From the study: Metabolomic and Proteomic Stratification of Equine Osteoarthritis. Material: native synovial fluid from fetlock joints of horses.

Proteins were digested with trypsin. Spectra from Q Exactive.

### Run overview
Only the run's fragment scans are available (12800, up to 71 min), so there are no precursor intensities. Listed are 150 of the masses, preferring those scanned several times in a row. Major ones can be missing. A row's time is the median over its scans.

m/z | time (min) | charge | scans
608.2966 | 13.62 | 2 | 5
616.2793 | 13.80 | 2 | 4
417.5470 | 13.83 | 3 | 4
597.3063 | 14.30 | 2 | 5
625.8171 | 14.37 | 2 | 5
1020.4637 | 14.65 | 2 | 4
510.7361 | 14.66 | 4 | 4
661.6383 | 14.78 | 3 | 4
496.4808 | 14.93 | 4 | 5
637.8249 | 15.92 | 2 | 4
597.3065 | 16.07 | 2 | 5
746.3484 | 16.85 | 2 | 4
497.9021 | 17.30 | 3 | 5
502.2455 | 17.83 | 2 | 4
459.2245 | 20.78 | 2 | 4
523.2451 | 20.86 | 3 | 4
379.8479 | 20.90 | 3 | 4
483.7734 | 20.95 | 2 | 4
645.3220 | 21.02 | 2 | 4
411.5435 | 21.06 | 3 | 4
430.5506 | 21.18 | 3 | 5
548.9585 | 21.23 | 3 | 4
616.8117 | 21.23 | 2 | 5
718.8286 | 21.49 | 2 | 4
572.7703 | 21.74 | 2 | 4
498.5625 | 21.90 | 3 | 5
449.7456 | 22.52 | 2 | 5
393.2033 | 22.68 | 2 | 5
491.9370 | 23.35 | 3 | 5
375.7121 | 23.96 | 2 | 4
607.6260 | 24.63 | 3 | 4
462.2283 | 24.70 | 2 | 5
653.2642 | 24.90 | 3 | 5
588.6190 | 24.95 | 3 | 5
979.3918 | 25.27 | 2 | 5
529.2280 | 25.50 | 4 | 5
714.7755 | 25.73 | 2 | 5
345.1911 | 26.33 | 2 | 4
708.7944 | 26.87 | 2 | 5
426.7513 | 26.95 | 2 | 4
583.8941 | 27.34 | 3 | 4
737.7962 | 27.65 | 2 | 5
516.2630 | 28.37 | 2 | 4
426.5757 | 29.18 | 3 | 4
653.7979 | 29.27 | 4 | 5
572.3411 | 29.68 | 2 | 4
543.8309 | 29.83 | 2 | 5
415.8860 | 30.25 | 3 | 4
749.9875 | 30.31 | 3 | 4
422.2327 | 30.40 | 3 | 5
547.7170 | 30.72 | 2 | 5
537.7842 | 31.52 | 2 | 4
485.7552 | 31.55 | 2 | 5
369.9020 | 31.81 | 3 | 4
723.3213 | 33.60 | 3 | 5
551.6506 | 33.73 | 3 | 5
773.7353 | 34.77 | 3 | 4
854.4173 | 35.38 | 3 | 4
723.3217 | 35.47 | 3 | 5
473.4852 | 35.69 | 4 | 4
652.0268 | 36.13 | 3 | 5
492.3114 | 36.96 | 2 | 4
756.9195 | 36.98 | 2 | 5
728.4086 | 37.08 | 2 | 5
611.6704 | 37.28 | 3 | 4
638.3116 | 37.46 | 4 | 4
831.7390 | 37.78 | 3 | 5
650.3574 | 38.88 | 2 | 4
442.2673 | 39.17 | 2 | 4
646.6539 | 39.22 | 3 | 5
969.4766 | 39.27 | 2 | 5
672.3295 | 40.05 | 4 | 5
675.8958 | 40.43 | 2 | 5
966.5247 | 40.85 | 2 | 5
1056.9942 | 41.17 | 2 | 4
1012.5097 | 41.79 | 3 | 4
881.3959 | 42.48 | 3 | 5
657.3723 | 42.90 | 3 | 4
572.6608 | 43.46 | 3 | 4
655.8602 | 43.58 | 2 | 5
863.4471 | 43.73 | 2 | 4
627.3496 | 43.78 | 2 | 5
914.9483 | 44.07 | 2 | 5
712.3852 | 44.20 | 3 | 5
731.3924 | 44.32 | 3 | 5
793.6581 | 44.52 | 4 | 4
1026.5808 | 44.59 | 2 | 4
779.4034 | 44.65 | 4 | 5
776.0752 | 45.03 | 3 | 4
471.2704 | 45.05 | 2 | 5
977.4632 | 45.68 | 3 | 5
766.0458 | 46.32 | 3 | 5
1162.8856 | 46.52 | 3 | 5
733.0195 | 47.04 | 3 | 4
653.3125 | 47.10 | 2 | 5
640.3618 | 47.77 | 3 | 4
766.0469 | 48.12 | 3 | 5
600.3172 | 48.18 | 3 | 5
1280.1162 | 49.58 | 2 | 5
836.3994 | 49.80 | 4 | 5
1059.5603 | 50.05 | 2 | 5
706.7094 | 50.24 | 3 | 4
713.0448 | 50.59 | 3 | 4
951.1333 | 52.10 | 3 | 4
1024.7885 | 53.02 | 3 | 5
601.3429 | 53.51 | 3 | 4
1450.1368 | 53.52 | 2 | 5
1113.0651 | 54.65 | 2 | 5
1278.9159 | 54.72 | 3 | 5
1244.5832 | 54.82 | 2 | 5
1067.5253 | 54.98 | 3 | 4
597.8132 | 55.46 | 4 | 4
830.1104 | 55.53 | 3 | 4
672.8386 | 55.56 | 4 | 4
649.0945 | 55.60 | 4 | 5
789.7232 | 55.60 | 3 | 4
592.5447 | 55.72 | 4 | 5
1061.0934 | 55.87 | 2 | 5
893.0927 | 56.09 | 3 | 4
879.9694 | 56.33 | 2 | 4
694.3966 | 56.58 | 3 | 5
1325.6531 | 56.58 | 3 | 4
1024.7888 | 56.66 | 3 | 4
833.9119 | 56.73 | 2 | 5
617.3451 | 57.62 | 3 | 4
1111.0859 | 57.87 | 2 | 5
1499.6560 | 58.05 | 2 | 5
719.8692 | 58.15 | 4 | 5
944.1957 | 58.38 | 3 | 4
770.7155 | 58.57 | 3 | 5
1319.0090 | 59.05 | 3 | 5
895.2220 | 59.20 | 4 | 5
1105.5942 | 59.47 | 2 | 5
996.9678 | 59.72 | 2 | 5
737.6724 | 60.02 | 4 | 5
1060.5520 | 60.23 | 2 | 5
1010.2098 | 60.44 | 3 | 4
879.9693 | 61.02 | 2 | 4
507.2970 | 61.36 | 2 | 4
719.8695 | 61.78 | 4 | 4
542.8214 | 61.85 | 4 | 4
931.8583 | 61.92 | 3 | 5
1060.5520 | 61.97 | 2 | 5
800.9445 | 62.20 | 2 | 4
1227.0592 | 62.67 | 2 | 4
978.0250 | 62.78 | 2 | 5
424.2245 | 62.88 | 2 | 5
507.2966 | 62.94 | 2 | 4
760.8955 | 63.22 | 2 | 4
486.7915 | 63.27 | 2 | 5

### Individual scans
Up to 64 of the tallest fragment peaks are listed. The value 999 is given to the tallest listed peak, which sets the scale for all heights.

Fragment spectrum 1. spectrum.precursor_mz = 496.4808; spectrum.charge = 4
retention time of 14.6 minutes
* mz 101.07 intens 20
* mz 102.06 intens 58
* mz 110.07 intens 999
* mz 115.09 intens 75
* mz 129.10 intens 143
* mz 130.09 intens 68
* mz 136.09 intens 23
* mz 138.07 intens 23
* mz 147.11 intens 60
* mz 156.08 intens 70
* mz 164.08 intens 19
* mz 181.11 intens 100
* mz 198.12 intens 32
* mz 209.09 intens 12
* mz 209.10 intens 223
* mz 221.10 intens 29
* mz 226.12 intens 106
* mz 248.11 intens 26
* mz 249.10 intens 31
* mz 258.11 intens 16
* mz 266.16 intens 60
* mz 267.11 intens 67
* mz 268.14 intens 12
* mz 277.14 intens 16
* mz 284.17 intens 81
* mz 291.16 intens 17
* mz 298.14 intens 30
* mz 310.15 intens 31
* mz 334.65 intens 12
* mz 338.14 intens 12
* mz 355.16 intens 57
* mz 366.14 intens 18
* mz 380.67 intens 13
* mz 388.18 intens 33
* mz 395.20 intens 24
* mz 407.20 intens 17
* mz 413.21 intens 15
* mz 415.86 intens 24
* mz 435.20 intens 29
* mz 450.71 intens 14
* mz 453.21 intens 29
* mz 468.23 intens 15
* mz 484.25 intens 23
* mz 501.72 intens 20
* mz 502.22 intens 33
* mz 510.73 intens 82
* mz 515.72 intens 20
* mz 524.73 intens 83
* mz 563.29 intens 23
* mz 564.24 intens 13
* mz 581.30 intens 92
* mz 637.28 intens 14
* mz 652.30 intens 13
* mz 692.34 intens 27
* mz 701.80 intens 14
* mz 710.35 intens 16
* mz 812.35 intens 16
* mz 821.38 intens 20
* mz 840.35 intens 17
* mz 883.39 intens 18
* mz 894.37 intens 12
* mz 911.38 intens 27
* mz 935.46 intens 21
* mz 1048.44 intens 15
Top candidate: HATKDDNEHPQEPAEHK 0.99
From: Serpin family A member 1 (SERPINA1, F7CYP1)
Fragment annotation:
Imm-H	110.07
b2	209.10
y1-H2O	129.10
internal PQ	226.12
a2	181.11
y5	581.30
b9²⁺	524.73
y2	284.17
y1-NH3	130.09
internal EH	267.11
y2-H2O	266.16
y1	147.11
Imm-E	102.06
internal PQE	355.16
internal PQ-CO	198.12
internal EH-H2O	249.10
b3	310.15
internal EPA	298.14
internal PAEH	435.20
b8	911.38
y6-H2O	692.34
y3-H2O	395.20
y5-H2O	563.29
y4	484.25
y8	935.46
b9-H2O²⁺	515.72
Imm-Q	101.07
y7-NH3	821.38
a8	883.39
y5²⁺	291.16
y6	710.35
b5²⁺	277.14
internal QE	258.11
y8²⁺	468.23
b9	1048.44
y3	413.21
b12²⁺	701.80
b11²⁺	637.28
internal PQEPAE	652.30
b10-H2O²⁺	564.24
b6²⁺	334.65
b5-H2O²⁺	268.14

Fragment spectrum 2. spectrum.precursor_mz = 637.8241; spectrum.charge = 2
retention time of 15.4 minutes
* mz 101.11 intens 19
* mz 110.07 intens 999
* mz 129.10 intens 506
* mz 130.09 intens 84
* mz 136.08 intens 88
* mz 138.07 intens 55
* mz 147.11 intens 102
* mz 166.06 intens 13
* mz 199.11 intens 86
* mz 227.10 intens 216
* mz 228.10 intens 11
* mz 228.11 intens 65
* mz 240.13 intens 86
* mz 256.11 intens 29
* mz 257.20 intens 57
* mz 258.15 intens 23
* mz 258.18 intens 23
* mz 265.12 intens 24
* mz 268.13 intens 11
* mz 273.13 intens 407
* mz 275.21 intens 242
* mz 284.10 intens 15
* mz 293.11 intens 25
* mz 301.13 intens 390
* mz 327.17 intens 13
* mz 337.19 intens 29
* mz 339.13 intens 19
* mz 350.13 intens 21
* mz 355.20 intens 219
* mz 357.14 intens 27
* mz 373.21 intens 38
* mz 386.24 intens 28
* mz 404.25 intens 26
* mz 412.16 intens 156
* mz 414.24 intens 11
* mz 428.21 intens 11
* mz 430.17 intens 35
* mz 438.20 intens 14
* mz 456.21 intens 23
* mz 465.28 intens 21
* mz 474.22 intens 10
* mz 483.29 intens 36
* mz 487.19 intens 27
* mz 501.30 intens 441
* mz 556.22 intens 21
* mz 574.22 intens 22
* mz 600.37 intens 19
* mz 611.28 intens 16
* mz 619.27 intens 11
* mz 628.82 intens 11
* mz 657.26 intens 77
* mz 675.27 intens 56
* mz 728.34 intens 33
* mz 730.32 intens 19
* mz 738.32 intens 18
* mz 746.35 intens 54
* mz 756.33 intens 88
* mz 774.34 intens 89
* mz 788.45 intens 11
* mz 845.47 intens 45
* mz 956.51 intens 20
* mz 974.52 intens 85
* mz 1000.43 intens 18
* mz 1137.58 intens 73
Top candidate: HYEGSTVPEKK 0.99
From: Haptoglobin (LOC100067869, F6XWM5)
Fragment annotation:
Imm-H	110.07
y1-H2O	129.10
y4	501.30
a2	273.13
b2	301.13
y2	275.21
internal PEK	355.20
internal PE	227.10
b3-H2O	412.16
y1	147.11
b7	774.34
Imm-Y	136.08
b7-H2O	756.33
internal EK-H2O	240.13
internal PE-CO	199.11
y9	974.52
y1-NH3	130.09
b6-H2O	657.26
y10	1137.58
y2-H2O	257.20
b6	675.27
a7	746.35
y8	845.47
y4-H2O	483.29
b3	430.17
internal PEK-H2O	337.19
y3-H2O	386.24
b4	487.19
y3	404.25
internal YE	293.11
internal YE-CO	265.12
y2-NH3	258.18
internal EK	258.15
b5	574.22
internal YEG	350.13
b5-H2O	556.22
y9-H2O	956.51
Imm-K	101.11
y5	600.37
b9	1000.43
precursor-H2O²⁺	628.82
y8-H2O²⁺	414.24
y7	788.45

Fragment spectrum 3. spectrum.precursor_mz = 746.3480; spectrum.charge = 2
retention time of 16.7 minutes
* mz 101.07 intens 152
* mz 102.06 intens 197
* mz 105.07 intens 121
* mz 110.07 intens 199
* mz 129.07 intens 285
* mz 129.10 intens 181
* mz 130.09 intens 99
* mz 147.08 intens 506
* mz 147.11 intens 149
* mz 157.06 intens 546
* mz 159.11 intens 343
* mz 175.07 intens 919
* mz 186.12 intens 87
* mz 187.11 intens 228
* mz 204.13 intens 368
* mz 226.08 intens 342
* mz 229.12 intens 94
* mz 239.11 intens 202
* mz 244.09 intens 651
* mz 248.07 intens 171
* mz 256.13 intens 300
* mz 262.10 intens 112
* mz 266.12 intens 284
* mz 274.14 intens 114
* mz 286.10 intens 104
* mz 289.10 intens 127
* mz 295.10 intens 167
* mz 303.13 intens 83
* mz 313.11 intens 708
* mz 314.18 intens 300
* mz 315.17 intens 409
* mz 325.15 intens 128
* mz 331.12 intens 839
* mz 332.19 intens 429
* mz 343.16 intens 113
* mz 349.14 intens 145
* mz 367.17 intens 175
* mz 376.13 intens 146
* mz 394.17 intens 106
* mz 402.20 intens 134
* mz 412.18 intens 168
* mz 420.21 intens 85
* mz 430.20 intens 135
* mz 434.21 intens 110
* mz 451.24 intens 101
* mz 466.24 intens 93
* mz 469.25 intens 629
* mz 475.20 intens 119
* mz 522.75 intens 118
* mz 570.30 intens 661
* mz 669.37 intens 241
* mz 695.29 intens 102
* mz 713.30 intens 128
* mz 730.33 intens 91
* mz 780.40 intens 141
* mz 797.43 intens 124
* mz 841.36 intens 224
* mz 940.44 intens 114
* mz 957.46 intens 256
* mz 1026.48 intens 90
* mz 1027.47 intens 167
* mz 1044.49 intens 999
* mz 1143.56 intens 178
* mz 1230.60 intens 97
Top candidate: SSSSVSC(cam)QVTHQGK 0.99
From: Immmunoglobulin lambda light chain variable region (IGL, A0A0A1E487)
Fragment annotation:
y9	1044.49
b2	175.07
b4-H2O	331.12
y5	570.30
b3-H2O	244.09
y4	469.25
b2-H2O	157.06
a2	147.08
y3	332.19
y3-NH3	315.17
y2	204.13
y3-H2O	314.18
internal SSV-H2O	256.13
internal HQ	266.12
y8	957.46
y6	669.37
y2-NH3	187.11
internal TH	239.11
Imm-H	110.07
y1-H2O	129.10
y10	1143.56
internal THQ	367.17
internal SC(cam)	248.07
y9-NH3	1027.47
Imm-Q	101.07
y1	147.11
internal SC(cam)Q	376.13
b4	349.14
y7-NH3	780.40
b5-H2O	430.20
internal C(cam)Q	289.10
y7	797.43
internal VSC(cam)Q	475.20
y9²⁺	522.75
y8-NH3	940.44
internal SSV	274.14
b3	262.10
y4-H2O	451.24
y1-NH3	130.09
y11	1230.60
internal QVTH	466.24
y9-H2O	1026.48
y2-H2O	186.12

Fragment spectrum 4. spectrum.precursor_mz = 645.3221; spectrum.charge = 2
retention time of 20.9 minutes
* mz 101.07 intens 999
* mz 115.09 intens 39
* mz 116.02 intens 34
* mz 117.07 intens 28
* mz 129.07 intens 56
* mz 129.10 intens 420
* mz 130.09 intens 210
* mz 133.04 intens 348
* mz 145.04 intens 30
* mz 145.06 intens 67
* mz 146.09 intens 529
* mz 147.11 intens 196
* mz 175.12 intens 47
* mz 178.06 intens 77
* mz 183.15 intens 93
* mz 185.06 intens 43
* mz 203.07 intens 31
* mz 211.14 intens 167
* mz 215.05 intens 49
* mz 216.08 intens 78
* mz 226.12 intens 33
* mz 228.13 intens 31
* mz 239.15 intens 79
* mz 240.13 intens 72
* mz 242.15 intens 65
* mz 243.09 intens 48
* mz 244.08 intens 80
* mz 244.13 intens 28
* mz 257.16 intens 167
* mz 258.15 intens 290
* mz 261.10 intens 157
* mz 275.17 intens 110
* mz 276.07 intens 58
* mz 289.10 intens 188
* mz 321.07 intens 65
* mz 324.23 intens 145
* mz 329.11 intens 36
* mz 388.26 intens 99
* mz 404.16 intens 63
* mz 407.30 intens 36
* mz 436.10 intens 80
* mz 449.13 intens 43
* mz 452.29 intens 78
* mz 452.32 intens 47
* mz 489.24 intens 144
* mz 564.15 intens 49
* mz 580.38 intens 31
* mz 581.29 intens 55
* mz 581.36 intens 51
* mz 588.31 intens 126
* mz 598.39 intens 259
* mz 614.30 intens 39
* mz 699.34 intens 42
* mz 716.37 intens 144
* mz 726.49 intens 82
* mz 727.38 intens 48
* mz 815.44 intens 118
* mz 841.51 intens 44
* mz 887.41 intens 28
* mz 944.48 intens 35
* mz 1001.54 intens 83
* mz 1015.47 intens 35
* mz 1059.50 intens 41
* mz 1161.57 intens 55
Top candidate: (cam)-AC(cam)C(cam)DKPLLQK 0.90
From: Albumin (ALB, P35747)
Fragment annotation:
a1	101.07
y1-H2O	129.10
Imm-C(cam)	133.04
y2-NH3	258.15
y5	598.39
y1-NH3	130.09
y1	147.11
b2	289.10
internal PL	211.14
y2-H2O	257.16
a2	261.10
internal PLL	324.23
y2	275.17
y3	388.26
internal PL-CO	183.15
y8	1001.54
y6	726.49
internal C(cam)C(cam)D	436.10
internal PLLQ	452.29
internal LQ	242.15
internal C(cam)C(cam)	321.07
internal C(cam)DK	404.16
internal C(cam)D	276.07
b1	129.07
y9	1161.57
y9²⁺	581.29
y5-NH3	581.36
b4	564.15
internal KPLL	452.32
y7	841.51
b3	449.13
b8	1015.47
internal DK	244.13

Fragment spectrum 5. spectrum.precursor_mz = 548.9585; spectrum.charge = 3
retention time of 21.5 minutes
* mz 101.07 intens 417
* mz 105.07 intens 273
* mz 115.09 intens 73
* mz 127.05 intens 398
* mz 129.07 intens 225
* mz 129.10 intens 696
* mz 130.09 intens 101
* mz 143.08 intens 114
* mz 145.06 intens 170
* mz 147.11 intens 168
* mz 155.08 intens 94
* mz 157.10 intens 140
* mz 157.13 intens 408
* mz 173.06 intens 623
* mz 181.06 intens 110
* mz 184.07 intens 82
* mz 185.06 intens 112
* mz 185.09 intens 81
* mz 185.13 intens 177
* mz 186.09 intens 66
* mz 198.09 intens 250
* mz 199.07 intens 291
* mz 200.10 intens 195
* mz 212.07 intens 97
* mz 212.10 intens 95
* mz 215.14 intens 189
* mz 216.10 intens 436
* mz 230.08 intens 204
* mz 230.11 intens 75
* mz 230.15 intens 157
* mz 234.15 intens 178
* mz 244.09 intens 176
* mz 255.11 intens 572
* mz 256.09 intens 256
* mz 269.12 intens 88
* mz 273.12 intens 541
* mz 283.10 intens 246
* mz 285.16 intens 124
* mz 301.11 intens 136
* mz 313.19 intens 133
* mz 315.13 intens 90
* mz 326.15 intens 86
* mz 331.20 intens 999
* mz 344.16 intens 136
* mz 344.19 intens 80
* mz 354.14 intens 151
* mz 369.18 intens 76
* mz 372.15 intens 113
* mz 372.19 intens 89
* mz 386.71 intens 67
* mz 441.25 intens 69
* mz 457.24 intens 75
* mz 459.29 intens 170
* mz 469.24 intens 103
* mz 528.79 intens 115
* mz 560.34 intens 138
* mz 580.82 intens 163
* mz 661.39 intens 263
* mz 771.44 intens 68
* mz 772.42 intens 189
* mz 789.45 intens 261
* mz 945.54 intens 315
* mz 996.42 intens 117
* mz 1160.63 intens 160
Top candidate: GN(deam)GAAISQGVQTTKPSK 0.98
From: Immmunoglobulin lambda light chain variable region (IGL, A0A0A1E6F4)
Fragment annotation:
y3	331.20
y1-H2O	129.10
b2	173.06
a4	273.12
internal SQ	216.10
Imm-Q	101.07
internal AI-CO	157.13
y9	945.54
y6	661.39
y7	789.45
internal SQ-H2O	198.09
b4-H2O	283.10
internal GA	129.07
b3	230.08
internal GAA	200.10
y7-NH3	772.42
y2	234.15
internal AI	185.13
internal N(deam)GA	244.09
y4	459.29
a2	145.06
y1	147.11
y11²⁺	580.82
y11	1160.63
y4²⁺	230.15
b5-H2O	354.14
y3-H2O²⁺	157.10
y5	560.34
a5	344.16
b4	301.11
y3-H2O	313.19
internal QGV	285.16
y10-NH3²⁺	528.79
internal AA	143.08
b5	372.15
y1-NH3	130.09
b3-H2O	212.07
internal QT-H2O	212.10
internal N(deam)GAA	315.13
internal SQGV	372.19
internal PS	185.09
internal QT	230.11
internal AA-CO	115.09
y7-H2O	771.44
y7-NH3²⁺	386.71
internal QG	186.09

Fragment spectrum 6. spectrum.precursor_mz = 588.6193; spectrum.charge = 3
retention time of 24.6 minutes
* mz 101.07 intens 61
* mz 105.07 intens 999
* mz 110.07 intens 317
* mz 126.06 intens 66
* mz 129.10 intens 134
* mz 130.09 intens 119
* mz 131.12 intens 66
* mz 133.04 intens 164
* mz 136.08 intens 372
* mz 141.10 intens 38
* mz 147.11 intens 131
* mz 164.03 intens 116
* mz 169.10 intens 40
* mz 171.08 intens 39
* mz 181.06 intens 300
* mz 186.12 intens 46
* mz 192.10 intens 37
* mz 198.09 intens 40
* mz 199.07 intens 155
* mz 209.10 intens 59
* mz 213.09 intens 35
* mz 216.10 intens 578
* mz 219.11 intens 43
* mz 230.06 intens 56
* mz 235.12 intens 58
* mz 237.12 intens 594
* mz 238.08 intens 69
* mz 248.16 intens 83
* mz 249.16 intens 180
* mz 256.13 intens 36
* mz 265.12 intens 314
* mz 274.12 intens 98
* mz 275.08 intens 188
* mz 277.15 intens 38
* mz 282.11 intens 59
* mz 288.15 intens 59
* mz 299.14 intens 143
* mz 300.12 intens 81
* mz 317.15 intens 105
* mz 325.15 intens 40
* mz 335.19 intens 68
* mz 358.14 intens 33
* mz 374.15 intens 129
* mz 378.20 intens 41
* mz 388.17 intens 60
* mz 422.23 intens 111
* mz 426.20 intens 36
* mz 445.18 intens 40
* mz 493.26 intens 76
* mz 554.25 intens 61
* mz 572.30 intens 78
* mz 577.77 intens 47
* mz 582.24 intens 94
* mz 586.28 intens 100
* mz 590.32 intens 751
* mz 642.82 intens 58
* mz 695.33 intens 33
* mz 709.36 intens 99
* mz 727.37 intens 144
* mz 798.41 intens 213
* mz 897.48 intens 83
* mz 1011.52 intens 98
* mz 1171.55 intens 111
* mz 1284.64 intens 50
Top candidate: SQTYIC(cam)NVAHPASSTK 0.99
From: Immunoglobulin heavy constant mu (IGHM, A0A5F5PLA4)
Fragment annotation:
y6	590.32
internal TY-CO	237.12
b2	216.10
Imm-Y	136.08
Imm-H	110.07
internal TY	265.12
y8	798.41
internal C(cam)N	275.08
internal YI-CO	249.16
Imm-C(cam)	133.04
b2-NH3	199.07
y7	727.37
b3-H2O	299.14
y1-H2O	129.10
y1	147.11
internal C(cam)NV	374.15
y1-NH3	130.09
y4	422.23
y11	1171.55
b3	317.15
y11²⁺	586.28
y7-H2O	709.36
y10	1011.52
internal IC(cam)	274.12
y9	897.48
y2	248.16
b3-NH3	300.12
y6-H2O	572.30
y5	493.26
y3	335.19
Imm-Q	101.07
internal IC(cam)N	388.17
internal AH	209.10
internal HP	235.12
y12²⁺	642.82
y12	1284.64
y11-NH3²⁺	577.77
internal TYI	378.20
internal PA	169.10
internal C(cam)NVA	445.18
b2-H2O	198.09
internal PA-CO	141.10
internal YI	277.15
internal PAS	256.13

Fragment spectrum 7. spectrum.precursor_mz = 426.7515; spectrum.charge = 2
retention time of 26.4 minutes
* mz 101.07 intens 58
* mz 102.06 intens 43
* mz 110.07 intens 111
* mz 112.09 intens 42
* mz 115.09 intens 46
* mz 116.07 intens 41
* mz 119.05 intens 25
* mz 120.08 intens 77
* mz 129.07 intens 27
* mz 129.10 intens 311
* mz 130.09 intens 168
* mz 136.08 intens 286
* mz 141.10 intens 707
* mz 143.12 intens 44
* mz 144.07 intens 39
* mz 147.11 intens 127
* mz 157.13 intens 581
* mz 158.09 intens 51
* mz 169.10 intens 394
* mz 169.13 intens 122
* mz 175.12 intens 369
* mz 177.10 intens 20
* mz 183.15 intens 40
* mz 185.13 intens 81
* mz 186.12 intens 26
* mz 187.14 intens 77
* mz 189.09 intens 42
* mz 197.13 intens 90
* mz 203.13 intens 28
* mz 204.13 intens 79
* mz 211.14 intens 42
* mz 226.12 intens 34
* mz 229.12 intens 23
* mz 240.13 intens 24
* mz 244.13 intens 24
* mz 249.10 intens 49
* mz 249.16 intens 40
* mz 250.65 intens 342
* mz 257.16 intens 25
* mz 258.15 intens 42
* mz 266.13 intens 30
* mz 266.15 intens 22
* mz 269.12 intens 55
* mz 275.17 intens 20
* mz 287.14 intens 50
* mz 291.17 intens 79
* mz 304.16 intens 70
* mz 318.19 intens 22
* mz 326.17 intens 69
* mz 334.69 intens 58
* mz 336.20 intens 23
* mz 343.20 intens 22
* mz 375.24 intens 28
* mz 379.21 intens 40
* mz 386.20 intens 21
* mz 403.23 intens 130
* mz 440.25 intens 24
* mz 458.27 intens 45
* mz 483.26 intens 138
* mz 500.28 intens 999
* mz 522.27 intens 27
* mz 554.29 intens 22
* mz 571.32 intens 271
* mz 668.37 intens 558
Top candidate: ALPAPVER 0.99
From: Immunoglobulin heavy constant mu (IGHM, H9GZQ9)
Fragment annotation:
y4	500.28
internal PA-CO	141.10
a2	157.13
y6	668.37
internal PA	169.10
y1	175.12
y4²⁺	250.65
y5	571.32
y4-NH3	483.26
y3	403.23
internal PV-CO	169.13
internal PV	197.13
b2	185.13
y2	304.16
internal PVE	326.17
y6²⁺	334.69
y1-NH3	158.09
y2-NH3	287.14
Imm-E	102.06
Imm-R-NH3	112.09
internal LP	211.14
internal LP-CO	183.15
internal VE	229.12
internal PAP	266.15
y5-NH3	554.29
y3-NH3	386.20

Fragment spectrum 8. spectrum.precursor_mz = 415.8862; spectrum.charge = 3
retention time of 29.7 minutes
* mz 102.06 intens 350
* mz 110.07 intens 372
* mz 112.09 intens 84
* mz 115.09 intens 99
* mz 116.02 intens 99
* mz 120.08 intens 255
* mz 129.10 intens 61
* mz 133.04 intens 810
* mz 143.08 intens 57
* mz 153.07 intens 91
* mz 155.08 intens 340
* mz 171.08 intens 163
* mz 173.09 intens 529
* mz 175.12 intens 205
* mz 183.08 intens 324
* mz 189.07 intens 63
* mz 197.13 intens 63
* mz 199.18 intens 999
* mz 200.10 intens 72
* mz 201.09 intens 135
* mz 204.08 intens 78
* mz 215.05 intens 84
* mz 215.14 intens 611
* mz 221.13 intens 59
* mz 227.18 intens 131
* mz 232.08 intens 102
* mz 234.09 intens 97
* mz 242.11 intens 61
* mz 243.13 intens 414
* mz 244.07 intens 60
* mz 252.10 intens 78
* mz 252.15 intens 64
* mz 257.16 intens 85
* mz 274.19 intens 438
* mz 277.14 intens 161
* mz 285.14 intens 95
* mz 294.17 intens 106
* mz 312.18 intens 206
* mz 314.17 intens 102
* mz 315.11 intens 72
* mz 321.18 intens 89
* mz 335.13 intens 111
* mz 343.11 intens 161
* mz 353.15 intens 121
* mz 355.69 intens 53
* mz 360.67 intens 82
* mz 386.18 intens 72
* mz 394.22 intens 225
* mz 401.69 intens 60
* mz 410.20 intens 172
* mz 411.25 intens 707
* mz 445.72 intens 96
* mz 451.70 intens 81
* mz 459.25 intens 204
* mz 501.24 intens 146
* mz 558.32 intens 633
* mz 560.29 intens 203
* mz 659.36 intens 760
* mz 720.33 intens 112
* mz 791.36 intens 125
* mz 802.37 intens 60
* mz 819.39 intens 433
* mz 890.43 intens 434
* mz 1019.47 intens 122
Top candidate: LLEAC(cam)TFHRV 0.99
From: Serotransferrin (TF, P27425)
Fragment annotation:
a2	199.18
Imm-C(cam)	133.04
y5	659.36
y3	411.25
y4	558.32
internal LE-CO	215.14
internal EA-CO	173.09
y2	274.19
y7	890.43
y6	819.39
internal LE	243.13
Imm-H	110.07
Imm-E	102.06
internal EA-H2O	183.08
Imm-F	120.08
y3-NH3	394.22
y6²⁺	410.20
y8-H2O²⁺	501.24
internal EA	201.09
b2	227.18
y8	1019.47
internal HR	294.17
internal LEA	314.17
internal AC(cam)	232.08
y7²⁺	445.72
internal FH	285.14
y5-H2O²⁺	321.18
y2-NH3	257.16
Imm-R-NH3	112.09
internal AC(cam)-CO	204.08
internal TFH	386.18
y6-NH3	802.37
y6-NH3²⁺	401.69

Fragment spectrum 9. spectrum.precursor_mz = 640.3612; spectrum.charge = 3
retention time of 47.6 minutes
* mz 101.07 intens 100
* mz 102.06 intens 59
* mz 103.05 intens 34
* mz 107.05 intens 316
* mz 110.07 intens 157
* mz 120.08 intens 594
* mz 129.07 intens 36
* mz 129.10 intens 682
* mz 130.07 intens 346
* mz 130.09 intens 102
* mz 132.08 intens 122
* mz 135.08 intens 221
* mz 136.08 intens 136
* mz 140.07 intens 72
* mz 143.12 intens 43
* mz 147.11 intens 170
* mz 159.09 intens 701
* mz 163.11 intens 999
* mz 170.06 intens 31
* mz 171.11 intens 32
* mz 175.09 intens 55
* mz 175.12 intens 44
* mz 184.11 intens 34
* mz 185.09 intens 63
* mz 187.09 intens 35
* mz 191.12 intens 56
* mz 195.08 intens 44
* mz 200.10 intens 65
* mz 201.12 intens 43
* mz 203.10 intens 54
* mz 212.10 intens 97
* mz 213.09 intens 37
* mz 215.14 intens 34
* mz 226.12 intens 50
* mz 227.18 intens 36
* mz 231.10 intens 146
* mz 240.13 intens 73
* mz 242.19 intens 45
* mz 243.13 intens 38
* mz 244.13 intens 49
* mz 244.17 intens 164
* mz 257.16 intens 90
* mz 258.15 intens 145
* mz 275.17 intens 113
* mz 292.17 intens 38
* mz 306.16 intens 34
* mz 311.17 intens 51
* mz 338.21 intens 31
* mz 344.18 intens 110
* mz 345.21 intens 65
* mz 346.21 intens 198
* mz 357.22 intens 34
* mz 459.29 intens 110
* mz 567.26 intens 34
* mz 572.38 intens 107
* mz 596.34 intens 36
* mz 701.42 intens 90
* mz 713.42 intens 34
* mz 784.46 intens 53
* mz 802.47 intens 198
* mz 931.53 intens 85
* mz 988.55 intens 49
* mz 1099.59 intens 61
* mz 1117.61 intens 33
Top candidate: LKDKEVAFWTELLAQK 0.99
From: Carboxylic ester hydrolase (LOC100050685, A0A9L0SFT5)
Fragment annotation:
Imm-W	159.09
y1-H2O	129.10
Imm-F	120.08
y7	802.47
y3	346.21
y1	147.11
y2-NH3	258.15
y2	275.17
y4	459.29
internal TEL	344.18
y5	572.38
y1-NH3	130.09
Imm-Q	101.07
y2-H2O	257.16
y6	701.42
b8	931.53
b9-H2O	1099.59
Imm-E	102.06
b7	784.46
y8	988.55
b2	242.19
b5-H2O	596.34
b6	713.42
b3	357.22
b9	1117.61

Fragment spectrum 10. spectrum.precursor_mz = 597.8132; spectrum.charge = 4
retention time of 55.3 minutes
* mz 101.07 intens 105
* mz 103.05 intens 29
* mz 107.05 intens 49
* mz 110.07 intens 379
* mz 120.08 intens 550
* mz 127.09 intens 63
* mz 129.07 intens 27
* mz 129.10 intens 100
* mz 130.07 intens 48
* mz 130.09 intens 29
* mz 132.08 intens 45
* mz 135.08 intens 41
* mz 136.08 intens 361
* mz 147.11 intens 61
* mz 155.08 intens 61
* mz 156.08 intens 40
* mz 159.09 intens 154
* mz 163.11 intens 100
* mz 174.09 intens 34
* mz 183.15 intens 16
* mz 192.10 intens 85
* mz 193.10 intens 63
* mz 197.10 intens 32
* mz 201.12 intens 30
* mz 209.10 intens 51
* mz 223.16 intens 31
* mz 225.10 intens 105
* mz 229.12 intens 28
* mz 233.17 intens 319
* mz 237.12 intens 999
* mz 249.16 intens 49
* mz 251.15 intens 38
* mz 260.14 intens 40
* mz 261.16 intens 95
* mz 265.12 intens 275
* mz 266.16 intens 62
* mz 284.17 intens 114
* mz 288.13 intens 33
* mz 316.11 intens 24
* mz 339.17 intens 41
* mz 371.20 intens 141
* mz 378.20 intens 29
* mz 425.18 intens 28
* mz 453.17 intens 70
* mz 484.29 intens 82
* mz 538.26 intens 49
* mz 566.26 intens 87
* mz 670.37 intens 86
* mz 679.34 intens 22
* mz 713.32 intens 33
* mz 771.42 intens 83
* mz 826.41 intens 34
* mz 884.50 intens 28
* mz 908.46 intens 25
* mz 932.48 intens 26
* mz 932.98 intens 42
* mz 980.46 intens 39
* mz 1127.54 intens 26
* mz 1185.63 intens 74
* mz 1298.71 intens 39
Top candidate: TYIFIDEAHITEALTWLSHK 0.99
From: Alpha-2-macroglobulin (A2M, F6RI47)
Fragment annotation:
a2	237.12
Imm-F	120.08
Imm-H	110.07
Imm-Y	136.08
internal IF-CO	233.17
b2	265.12
Imm-W	159.09
y3	371.20
y2	284.17
internal SH	225.10
y1-H2O	129.10
internal IF	261.16
y5	670.37
y6	771.42
y4	484.29
y10	1185.63
internal DEAH	453.17
y2-H2O	266.16
y1	147.11
internal AH	209.10
y16²⁺ M+1	932.98
internal TW-CO	260.14
y11	1298.71
internal HI	251.15
internal TW	288.13
internal SH-CO	197.10
internal HI-CO	223.16
internal LS	201.12
b3	378.20
y1-NH3	130.09
internal ID	229.12
y7	884.50
y16²⁺	932.48
internal DEA	316.11

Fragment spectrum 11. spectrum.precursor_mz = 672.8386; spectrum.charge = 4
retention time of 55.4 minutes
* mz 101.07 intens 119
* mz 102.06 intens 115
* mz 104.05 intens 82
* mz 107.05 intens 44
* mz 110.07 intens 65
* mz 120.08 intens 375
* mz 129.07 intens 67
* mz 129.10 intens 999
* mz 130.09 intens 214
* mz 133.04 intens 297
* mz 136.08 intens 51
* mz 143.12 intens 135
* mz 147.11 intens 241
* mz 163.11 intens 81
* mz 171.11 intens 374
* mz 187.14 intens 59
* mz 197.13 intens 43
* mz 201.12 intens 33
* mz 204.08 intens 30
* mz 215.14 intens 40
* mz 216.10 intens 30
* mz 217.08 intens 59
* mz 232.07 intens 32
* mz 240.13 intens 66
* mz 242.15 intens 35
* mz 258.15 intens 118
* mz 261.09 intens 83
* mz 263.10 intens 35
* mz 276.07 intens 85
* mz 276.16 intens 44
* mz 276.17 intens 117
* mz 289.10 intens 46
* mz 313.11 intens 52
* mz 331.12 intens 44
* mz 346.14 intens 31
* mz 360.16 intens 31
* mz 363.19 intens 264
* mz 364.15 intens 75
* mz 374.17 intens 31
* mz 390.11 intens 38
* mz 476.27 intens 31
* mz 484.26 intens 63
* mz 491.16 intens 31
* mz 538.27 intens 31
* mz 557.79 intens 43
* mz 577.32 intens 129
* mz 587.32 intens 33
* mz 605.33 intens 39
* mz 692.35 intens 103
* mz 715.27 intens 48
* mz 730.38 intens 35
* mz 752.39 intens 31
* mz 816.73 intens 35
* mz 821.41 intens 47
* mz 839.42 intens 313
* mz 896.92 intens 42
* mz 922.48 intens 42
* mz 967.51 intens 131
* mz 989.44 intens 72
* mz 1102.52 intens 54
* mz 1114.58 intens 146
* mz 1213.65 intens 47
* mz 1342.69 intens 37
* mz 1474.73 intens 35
Top candidate: LGAC(cam)DNTLKELMEVFKFDTISEK 0.99
From: Antithrombin-III (SERPINC1, A0A9L0S3J2)
Fragment annotation:
y1-H2O	129.10
Imm-F	120.08
b2	171.11
y7	839.42
Imm-C(cam)	133.04
y3	363.19
y1	147.11
y1-NH3	130.09
y9	1114.58
a2	143.12
y8	967.51
y5	577.32
internal GA-CO	101.07
y2-H2O	258.15
internal FK	276.17
Imm-E	102.06
y6	692.35
internal C(cam)D	276.07
internal ME	261.09
Imm-M	104.05
internal FDT	364.15
internal GA	129.07
y8²⁺	484.26
internal DT	217.08
internal TL-CO	187.14
b10	1102.52
internal DNT-H2O	313.11
b7-NH3	715.27
y10	1213.65
y7-H2O	821.41
internal GAC(cam)	289.10
y2	276.16
internal DNT	331.12
y9²⁺	557.79
internal TL-H2O	197.13
y15²⁺	922.48
internal TL	215.14
internal C(cam)DN	390.11
y11	1342.69
b3	242.15
internal FD	263.10
internal IS	201.12
internal AC(cam)	232.07
internal MEV	360.16
internal C(cam)DNT	491.16
internal ELM	374.17
internal FDT-H2O	346.14
y4	476.27
internal FKFD	538.27
internal NT	216.10
internal AC(cam)-CO	204.08

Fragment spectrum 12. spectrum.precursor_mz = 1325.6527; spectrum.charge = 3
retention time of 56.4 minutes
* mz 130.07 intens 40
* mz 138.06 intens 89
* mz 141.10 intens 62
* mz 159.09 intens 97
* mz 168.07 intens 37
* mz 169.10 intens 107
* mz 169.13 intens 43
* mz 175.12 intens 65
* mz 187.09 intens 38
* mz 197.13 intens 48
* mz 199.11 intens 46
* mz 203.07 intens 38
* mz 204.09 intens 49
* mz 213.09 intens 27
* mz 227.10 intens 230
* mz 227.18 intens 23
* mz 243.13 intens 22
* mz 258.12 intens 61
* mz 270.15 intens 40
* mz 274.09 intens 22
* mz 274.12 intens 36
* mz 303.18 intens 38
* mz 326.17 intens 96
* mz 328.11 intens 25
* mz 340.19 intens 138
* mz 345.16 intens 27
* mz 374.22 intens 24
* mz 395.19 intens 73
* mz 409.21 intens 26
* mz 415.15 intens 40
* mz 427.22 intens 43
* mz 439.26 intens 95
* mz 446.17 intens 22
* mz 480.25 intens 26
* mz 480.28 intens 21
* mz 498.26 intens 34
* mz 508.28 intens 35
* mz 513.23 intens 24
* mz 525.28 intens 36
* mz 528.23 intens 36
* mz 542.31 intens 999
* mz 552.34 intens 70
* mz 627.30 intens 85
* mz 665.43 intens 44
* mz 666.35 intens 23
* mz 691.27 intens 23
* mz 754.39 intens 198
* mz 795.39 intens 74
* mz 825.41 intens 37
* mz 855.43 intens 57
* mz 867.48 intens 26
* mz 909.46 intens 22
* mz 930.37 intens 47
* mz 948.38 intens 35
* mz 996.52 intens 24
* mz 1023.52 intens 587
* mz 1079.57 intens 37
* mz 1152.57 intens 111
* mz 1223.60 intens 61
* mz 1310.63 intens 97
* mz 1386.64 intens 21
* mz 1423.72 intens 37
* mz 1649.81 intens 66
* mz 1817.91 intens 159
Top candidate: AWSWSGDSAPVELLLSDETLPAPELSAEPATPDPAAGAR 0.90
From: Alpha-1-B glycoprotein (A1BG, F6VJR6)
Fragment annotation:
y6	542.31
y11	1023.52
internal PE	227.10
y8	754.39
y19	1817.91
internal PEL	340.19
y12	1152.57
internal AP	169.10
y14	1310.63
Imm-W	159.09
internal PVE	326.17
internal PVEL	439.26
internal PELSAE	627.30
internal PAPE	395.19
internal PVELL	552.34
y17	1649.81
y1	175.12
internal AP-CO	141.10
y13	1223.60
b2	258.12
y9	855.43
internal PV	197.13
b9-H2O	930.37
internal TP	199.11
internal PVELLL	665.43
internal PELS	427.22
internal PV-CO	169.13
internal PAT	270.15
internal DS	203.07
y3	303.18
y17²⁺	825.41
y15	1423.72
y6-NH3	525.28
internal WS	274.12
internal PAPEL	508.28
b9	948.38
internal PELSA	498.26
internal PD	213.09
b3	345.16
y4	374.22
b4-H2O	513.23
internal LL	227.18
internal EL	243.13
internal WSGD	446.17
y19²⁺	909.46
b13	1386.64

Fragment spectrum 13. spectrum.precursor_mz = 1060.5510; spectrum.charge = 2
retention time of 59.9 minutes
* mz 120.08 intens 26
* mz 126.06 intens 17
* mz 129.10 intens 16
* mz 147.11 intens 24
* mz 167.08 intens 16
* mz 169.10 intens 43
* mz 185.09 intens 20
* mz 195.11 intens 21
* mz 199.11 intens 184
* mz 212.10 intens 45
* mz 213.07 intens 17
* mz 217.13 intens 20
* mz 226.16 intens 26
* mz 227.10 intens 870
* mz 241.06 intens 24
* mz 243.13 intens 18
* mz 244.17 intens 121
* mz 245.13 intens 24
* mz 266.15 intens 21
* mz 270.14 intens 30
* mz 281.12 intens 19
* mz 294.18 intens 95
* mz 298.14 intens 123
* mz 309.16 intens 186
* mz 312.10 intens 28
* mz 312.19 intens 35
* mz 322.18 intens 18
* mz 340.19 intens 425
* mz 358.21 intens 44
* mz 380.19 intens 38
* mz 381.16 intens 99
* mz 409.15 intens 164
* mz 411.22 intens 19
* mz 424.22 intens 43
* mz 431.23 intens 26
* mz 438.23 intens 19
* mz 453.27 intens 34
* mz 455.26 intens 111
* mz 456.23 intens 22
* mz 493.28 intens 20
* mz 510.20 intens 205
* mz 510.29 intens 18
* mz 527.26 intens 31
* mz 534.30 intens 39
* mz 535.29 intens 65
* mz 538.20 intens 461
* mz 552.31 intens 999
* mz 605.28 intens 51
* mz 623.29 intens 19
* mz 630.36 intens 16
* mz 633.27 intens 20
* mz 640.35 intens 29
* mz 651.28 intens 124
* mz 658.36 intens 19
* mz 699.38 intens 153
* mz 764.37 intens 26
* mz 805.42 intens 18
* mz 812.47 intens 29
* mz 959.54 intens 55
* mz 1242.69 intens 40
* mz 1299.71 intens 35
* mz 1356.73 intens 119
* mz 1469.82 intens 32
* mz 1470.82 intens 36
Top candidate: C(pyrocam)PAPELLGGPSVFIFPPNPK 0.75
From: Immunoglobulin heavy constant mu (IGHM, A0A3Q2I9S7), if the peptide is right
Fragment annotation:
y5	552.31
internal PE	227.10
b5	538.20
internal PEL	340.19
a5	510.20
internal PPN	309.16
internal PE-CO	199.11
b4	409.15
y6	699.38
b6	651.28
internal APE	298.14
y2	244.17
y13	1356.73
y4	455.26
a4	381.16
y5-NH3	535.29
y8	959.54
internal PN	212.10
y3	358.21
internal PA	169.10
y11	1242.69
y14 M+1	1470.82
y12	1299.71
internal PELL	453.27
y14	1469.82
y7	812.47
b3	312.10
Imm-F	120.08
y2-H2O	226.16
b7	764.37
internal PSVF	431.23
y1	147.11
internal FP	245.13
b2	241.06
internal FPPN	456.23
internal PAP	266.15
internal PP	195.11
b6-H2O	633.27
internal FP-CO	217.13
internal PS	185.09
internal APEL	411.22
a6	623.29
y4-NH3	438.23
internal PEL-H2O	322.18
internal EL	243.13
internal PELLG	510.29
a2	213.07
internal PS-H2O	167.08
y1-H2O	129.10

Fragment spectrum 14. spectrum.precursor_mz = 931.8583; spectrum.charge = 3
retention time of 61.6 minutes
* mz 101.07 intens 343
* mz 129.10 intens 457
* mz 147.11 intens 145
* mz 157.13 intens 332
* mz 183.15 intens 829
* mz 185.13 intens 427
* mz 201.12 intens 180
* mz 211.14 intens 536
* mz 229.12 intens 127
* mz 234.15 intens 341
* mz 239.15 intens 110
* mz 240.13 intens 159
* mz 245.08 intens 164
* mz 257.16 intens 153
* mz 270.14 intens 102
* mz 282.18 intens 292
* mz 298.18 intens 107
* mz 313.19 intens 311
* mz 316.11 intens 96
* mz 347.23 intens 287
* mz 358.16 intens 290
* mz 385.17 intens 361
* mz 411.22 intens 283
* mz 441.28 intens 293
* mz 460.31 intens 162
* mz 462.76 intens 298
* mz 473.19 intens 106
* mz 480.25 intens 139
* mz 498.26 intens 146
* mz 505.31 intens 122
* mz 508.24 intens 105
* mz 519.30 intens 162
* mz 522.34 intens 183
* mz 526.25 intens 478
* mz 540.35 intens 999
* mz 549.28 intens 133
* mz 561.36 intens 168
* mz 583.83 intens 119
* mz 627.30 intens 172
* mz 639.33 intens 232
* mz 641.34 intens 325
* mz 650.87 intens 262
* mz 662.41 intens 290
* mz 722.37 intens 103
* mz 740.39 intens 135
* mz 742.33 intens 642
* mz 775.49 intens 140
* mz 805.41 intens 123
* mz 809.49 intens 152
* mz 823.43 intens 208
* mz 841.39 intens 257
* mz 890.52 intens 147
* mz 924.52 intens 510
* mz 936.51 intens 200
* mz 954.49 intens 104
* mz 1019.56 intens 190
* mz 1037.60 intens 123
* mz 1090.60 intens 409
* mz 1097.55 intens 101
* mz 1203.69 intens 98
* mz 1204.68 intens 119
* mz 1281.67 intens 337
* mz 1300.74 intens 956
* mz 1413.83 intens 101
Top candidate: LAQKVPTADLEDVLPLAEDITTILSK 0.99
From: Vitamin D-binding protein (GC, F6T0P6)
Fragment annotation:
b5	540.35
y12	1300.74
internal LP-CO	183.15
internal LP	211.14
b9	924.52
internal PLAED	526.25
y1-H2O	129.10
b2	185.13
y10	1090.60
internal PTAD	385.17
Imm-Q	101.07
y2	234.15
b12	1281.67
a2	157.13
b12²⁺	641.34
b3	313.19
b9²⁺	462.76
b4	441.28
internal PLA	282.18
internal DLE	358.16
y6	662.41
y3	347.23
internal PLAE	411.22
y12²⁺	650.87
internal PLAEDI	639.33
y9	1019.56
b5-H2O	522.34
internal LS	201.12
internal PTADLE	627.30
y5	561.36
internal ED	245.08
y4	460.31
b10²⁺	519.30
internal QK	257.16
b8	809.49
y8	890.52
internal PTADL	498.26
y1	147.11
y7	775.49
internal DL	229.12
b10	1037.60
b11²⁺	583.83
y11 M+1	1204.68
internal VPT	298.18
internal DLED	473.19
internal PTA	270.14
y13	1413.83
y11	1203.69
internal AED	316.11

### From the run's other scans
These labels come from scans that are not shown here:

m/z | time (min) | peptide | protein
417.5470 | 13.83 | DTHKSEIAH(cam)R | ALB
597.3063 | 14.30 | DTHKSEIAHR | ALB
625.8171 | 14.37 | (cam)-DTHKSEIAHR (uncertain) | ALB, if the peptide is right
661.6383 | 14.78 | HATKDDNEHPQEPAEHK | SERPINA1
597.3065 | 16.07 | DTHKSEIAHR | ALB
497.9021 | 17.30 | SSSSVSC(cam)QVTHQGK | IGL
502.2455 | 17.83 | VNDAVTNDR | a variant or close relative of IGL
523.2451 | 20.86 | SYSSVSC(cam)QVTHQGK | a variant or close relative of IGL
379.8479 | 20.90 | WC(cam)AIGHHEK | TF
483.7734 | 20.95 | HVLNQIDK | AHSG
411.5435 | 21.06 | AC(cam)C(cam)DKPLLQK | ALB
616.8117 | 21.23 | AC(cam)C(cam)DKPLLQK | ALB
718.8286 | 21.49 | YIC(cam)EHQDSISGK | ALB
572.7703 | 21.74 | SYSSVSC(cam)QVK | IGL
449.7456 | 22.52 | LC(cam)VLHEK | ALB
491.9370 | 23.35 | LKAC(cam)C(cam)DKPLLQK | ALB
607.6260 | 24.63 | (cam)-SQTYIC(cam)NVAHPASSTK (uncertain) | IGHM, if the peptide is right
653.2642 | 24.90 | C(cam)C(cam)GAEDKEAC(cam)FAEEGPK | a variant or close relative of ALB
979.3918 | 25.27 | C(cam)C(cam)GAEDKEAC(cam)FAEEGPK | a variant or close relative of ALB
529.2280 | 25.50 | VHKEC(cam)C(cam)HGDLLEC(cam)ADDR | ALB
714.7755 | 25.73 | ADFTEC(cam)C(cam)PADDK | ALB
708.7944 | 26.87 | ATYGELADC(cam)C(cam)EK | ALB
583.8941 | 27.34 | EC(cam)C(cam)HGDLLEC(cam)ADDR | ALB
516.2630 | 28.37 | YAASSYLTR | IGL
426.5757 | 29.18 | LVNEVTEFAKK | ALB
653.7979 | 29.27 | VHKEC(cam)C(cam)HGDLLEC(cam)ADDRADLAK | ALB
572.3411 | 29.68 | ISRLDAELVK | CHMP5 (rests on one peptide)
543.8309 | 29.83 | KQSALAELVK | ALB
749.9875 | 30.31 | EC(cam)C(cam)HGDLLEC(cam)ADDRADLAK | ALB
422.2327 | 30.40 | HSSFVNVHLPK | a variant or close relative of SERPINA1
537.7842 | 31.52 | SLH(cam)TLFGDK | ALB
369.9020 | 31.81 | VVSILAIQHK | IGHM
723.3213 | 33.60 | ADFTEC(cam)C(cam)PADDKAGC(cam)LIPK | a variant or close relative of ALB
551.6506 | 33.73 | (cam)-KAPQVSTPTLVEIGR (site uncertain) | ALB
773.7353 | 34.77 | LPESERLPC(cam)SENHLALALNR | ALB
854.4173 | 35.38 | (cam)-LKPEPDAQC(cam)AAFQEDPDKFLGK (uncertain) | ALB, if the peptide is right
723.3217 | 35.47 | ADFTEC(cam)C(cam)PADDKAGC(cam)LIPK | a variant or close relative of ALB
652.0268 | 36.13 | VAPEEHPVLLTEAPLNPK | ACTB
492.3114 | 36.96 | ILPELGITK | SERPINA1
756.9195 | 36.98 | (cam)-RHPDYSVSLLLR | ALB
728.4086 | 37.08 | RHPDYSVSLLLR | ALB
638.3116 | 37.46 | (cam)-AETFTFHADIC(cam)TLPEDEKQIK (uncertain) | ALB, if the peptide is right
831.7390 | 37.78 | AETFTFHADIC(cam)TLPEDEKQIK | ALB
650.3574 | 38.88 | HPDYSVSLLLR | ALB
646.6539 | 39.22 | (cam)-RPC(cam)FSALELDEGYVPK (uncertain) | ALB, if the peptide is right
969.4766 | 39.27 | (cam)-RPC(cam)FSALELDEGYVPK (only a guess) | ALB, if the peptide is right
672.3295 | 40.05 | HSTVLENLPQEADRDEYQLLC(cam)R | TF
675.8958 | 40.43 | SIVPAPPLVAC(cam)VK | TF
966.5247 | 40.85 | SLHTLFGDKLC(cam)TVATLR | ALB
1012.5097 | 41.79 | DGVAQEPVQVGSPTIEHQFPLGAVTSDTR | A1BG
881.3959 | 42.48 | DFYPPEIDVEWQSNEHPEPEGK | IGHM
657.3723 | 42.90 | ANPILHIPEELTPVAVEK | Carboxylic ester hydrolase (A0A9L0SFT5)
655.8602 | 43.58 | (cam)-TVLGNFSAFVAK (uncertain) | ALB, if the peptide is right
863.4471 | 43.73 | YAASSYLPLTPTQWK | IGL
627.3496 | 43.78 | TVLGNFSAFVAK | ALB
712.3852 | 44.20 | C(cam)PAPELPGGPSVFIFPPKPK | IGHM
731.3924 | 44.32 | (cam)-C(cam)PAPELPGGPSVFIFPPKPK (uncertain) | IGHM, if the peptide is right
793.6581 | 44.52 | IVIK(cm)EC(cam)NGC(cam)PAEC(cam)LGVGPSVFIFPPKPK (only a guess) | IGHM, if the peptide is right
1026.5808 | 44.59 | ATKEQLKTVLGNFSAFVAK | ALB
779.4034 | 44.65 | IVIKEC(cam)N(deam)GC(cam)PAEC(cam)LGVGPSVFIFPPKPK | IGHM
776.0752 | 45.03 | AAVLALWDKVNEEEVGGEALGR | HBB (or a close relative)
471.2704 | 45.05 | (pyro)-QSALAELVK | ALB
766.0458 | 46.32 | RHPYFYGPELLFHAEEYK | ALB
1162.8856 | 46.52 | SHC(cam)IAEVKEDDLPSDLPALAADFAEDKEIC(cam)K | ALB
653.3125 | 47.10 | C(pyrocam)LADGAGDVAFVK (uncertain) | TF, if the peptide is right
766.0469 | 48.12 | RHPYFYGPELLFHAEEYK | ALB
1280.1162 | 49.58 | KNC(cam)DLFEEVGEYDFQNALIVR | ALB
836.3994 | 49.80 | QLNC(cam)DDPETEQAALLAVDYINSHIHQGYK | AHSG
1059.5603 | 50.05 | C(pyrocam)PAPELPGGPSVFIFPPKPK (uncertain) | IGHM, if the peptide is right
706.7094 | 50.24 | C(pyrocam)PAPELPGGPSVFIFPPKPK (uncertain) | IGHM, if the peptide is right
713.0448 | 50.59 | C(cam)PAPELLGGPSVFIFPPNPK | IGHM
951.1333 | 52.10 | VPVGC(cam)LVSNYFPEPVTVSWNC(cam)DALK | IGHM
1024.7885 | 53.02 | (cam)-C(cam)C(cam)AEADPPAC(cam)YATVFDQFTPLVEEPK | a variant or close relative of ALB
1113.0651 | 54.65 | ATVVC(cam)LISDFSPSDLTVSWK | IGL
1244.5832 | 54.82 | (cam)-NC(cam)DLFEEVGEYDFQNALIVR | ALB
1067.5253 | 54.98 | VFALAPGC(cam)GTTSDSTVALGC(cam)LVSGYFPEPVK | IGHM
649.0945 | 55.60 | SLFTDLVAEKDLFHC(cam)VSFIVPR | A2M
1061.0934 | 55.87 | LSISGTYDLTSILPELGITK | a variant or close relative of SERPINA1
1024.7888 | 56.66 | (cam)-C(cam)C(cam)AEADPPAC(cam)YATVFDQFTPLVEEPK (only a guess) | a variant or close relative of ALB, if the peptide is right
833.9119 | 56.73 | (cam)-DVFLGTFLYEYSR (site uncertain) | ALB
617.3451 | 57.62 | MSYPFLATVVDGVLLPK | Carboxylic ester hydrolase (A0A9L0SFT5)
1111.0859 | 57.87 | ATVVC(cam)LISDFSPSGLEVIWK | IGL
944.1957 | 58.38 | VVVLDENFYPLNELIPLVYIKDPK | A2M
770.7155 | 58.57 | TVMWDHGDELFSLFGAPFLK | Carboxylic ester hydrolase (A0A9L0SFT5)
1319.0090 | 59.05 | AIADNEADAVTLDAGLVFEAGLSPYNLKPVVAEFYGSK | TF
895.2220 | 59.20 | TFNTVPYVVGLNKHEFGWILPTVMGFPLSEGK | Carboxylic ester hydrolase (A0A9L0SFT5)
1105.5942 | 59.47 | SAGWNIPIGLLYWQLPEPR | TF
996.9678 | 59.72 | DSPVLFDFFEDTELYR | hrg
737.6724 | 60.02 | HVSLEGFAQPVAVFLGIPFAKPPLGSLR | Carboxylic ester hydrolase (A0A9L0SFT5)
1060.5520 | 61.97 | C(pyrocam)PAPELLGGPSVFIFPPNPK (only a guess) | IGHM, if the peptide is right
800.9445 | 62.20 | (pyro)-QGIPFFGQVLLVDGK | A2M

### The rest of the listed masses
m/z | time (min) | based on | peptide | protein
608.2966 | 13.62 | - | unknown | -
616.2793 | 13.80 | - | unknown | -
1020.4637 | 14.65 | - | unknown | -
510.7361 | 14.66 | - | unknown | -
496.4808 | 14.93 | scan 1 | HATKDDNEHPQEPAEHK | SERPINA1
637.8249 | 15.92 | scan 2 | HYEGSTVPEKK | Haptoglobin (F6XWM5)
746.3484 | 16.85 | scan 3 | SSSSVSC(cam)QVTHQGK | IGL
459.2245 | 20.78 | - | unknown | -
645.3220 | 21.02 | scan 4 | (cam)-AC(cam)C(cam)DKPLLQK | ALB
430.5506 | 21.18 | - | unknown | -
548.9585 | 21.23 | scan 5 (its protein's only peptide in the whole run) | GN(deam)GAAISQGVQTTKPSK | IGL (rests on one peptide)
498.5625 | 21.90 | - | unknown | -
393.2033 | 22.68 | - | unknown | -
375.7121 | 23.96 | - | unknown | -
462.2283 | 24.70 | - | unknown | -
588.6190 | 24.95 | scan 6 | SQTYIC(cam)NVAHPASSTK | IGHM
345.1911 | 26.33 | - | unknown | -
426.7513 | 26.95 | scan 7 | ALPAPVER | IGHM
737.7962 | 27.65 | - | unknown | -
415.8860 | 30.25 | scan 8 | LLEAC(cam)TFHRV | TF
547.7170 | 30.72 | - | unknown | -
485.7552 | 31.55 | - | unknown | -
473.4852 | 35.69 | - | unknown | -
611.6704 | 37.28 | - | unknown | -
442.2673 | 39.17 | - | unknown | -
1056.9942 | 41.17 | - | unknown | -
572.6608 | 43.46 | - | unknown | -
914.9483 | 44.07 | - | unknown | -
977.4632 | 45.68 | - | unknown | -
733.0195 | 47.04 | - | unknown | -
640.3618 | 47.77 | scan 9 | LKDKEVAFWTELLAQK | Carboxylic ester hydrolase (A0A9L0SFT5)
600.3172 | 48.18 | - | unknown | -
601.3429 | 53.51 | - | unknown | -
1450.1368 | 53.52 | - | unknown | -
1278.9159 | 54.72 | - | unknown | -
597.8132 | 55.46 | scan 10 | TYIFIDEAHITEALTWLSHK | A2M
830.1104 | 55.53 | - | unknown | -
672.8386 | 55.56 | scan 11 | LGAC(cam)DNTLKELMEVFKFDTISEK | SERPINC1
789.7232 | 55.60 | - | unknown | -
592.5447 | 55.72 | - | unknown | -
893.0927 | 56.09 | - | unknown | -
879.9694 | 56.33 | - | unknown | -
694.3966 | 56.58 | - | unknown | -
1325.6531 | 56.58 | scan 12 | AWSWSGDSAPVELLLSDETLPAPELSAEPATPDPAAGAR | A1BG
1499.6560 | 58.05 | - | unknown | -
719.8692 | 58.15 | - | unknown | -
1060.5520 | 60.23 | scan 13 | C(pyrocam)PAPELLGGPSVFIFPPNPK (uncertain) | IGHM, if the peptide is right
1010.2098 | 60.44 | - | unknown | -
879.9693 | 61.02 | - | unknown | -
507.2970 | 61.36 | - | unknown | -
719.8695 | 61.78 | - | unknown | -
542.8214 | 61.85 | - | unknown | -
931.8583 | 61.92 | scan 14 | LAQKVPTADLEDVLPLAEDITTILSK | Vitamin D-binding protein (F6T0P6)
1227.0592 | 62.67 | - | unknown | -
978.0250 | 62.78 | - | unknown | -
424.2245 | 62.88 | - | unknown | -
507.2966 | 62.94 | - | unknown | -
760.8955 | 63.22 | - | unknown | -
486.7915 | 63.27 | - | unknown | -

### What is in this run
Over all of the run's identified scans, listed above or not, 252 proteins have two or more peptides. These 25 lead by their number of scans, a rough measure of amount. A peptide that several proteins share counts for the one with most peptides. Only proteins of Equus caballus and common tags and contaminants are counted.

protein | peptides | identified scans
Albumin (ALB, P35747) | 180 | 2200
Serotransferrin (TF, P27425) | 86 | 300
Alpha-2-macroglobulin (A2M, F6RI47) | 75 | 178
Serpin family A member 1 (SERPINA1, F7CYP1) | 41 | 140
Complement C3 (C3, A0A9L0RG95) | 93 | 127
Immunoglobulin heavy constant mu (IGHM, H9GZQ9) | 34 | 127
Carboxylic ester hydrolase (LOC100050685, A0A9L0SFT5) | 37 | 126
Alpha-2-HS-glycoprotein (AHSG, A0A5F5Q0V8) | 21 | 125
Immunoglobulin heavy constant mu (IGHM, A0A5F5PLA4) | 27 | 118
Immunoglobulin heavy constant mu (IGHM, A0A3Q2I9S7) | 20 | 116
Immmunoglobulin lambda light chain variable region (IGL, A0A0A1E6K4) | 37 | 104
Fibrinogen alpha chain (FGA, A0A3Q2HTG2) | 41 | 74
Alpha-1-B glycoprotein (A1BG, F6VJR6) | 22 | 68
Cartilage oligomeric matrix protein (COMP, F6U3D3) | 32 | 63
Fibrinogen gamma chain (FGG, F6W2Y1) | 28 | 63
Haptoglobin (LOC100067869, F6XWM5) | 23 | 63
Fibronectin (FN1, Q28377) | 48 | 60
Gelsolin (GSN, Q28372) | 39 | 60
Vitamin D-binding protein (GC, F6T0P6) | 28 | 60
Antithrombin-III (SERPINC1, A0A9L0S3J2) | 31 | 58
Actin, cytoplasmic 1 (ACTB, P60708) | 24 | 57
Plasminogen (PLG, A0A9L0SQ87) | 42 | 55
Fibrinogen beta chain (FGB, F6PH38) | 29 | 52
Vimentin (VIM, F7B5C4) | 34 | 51
Hemoglobin subunit beta (HBB, P02062) | 15 | 51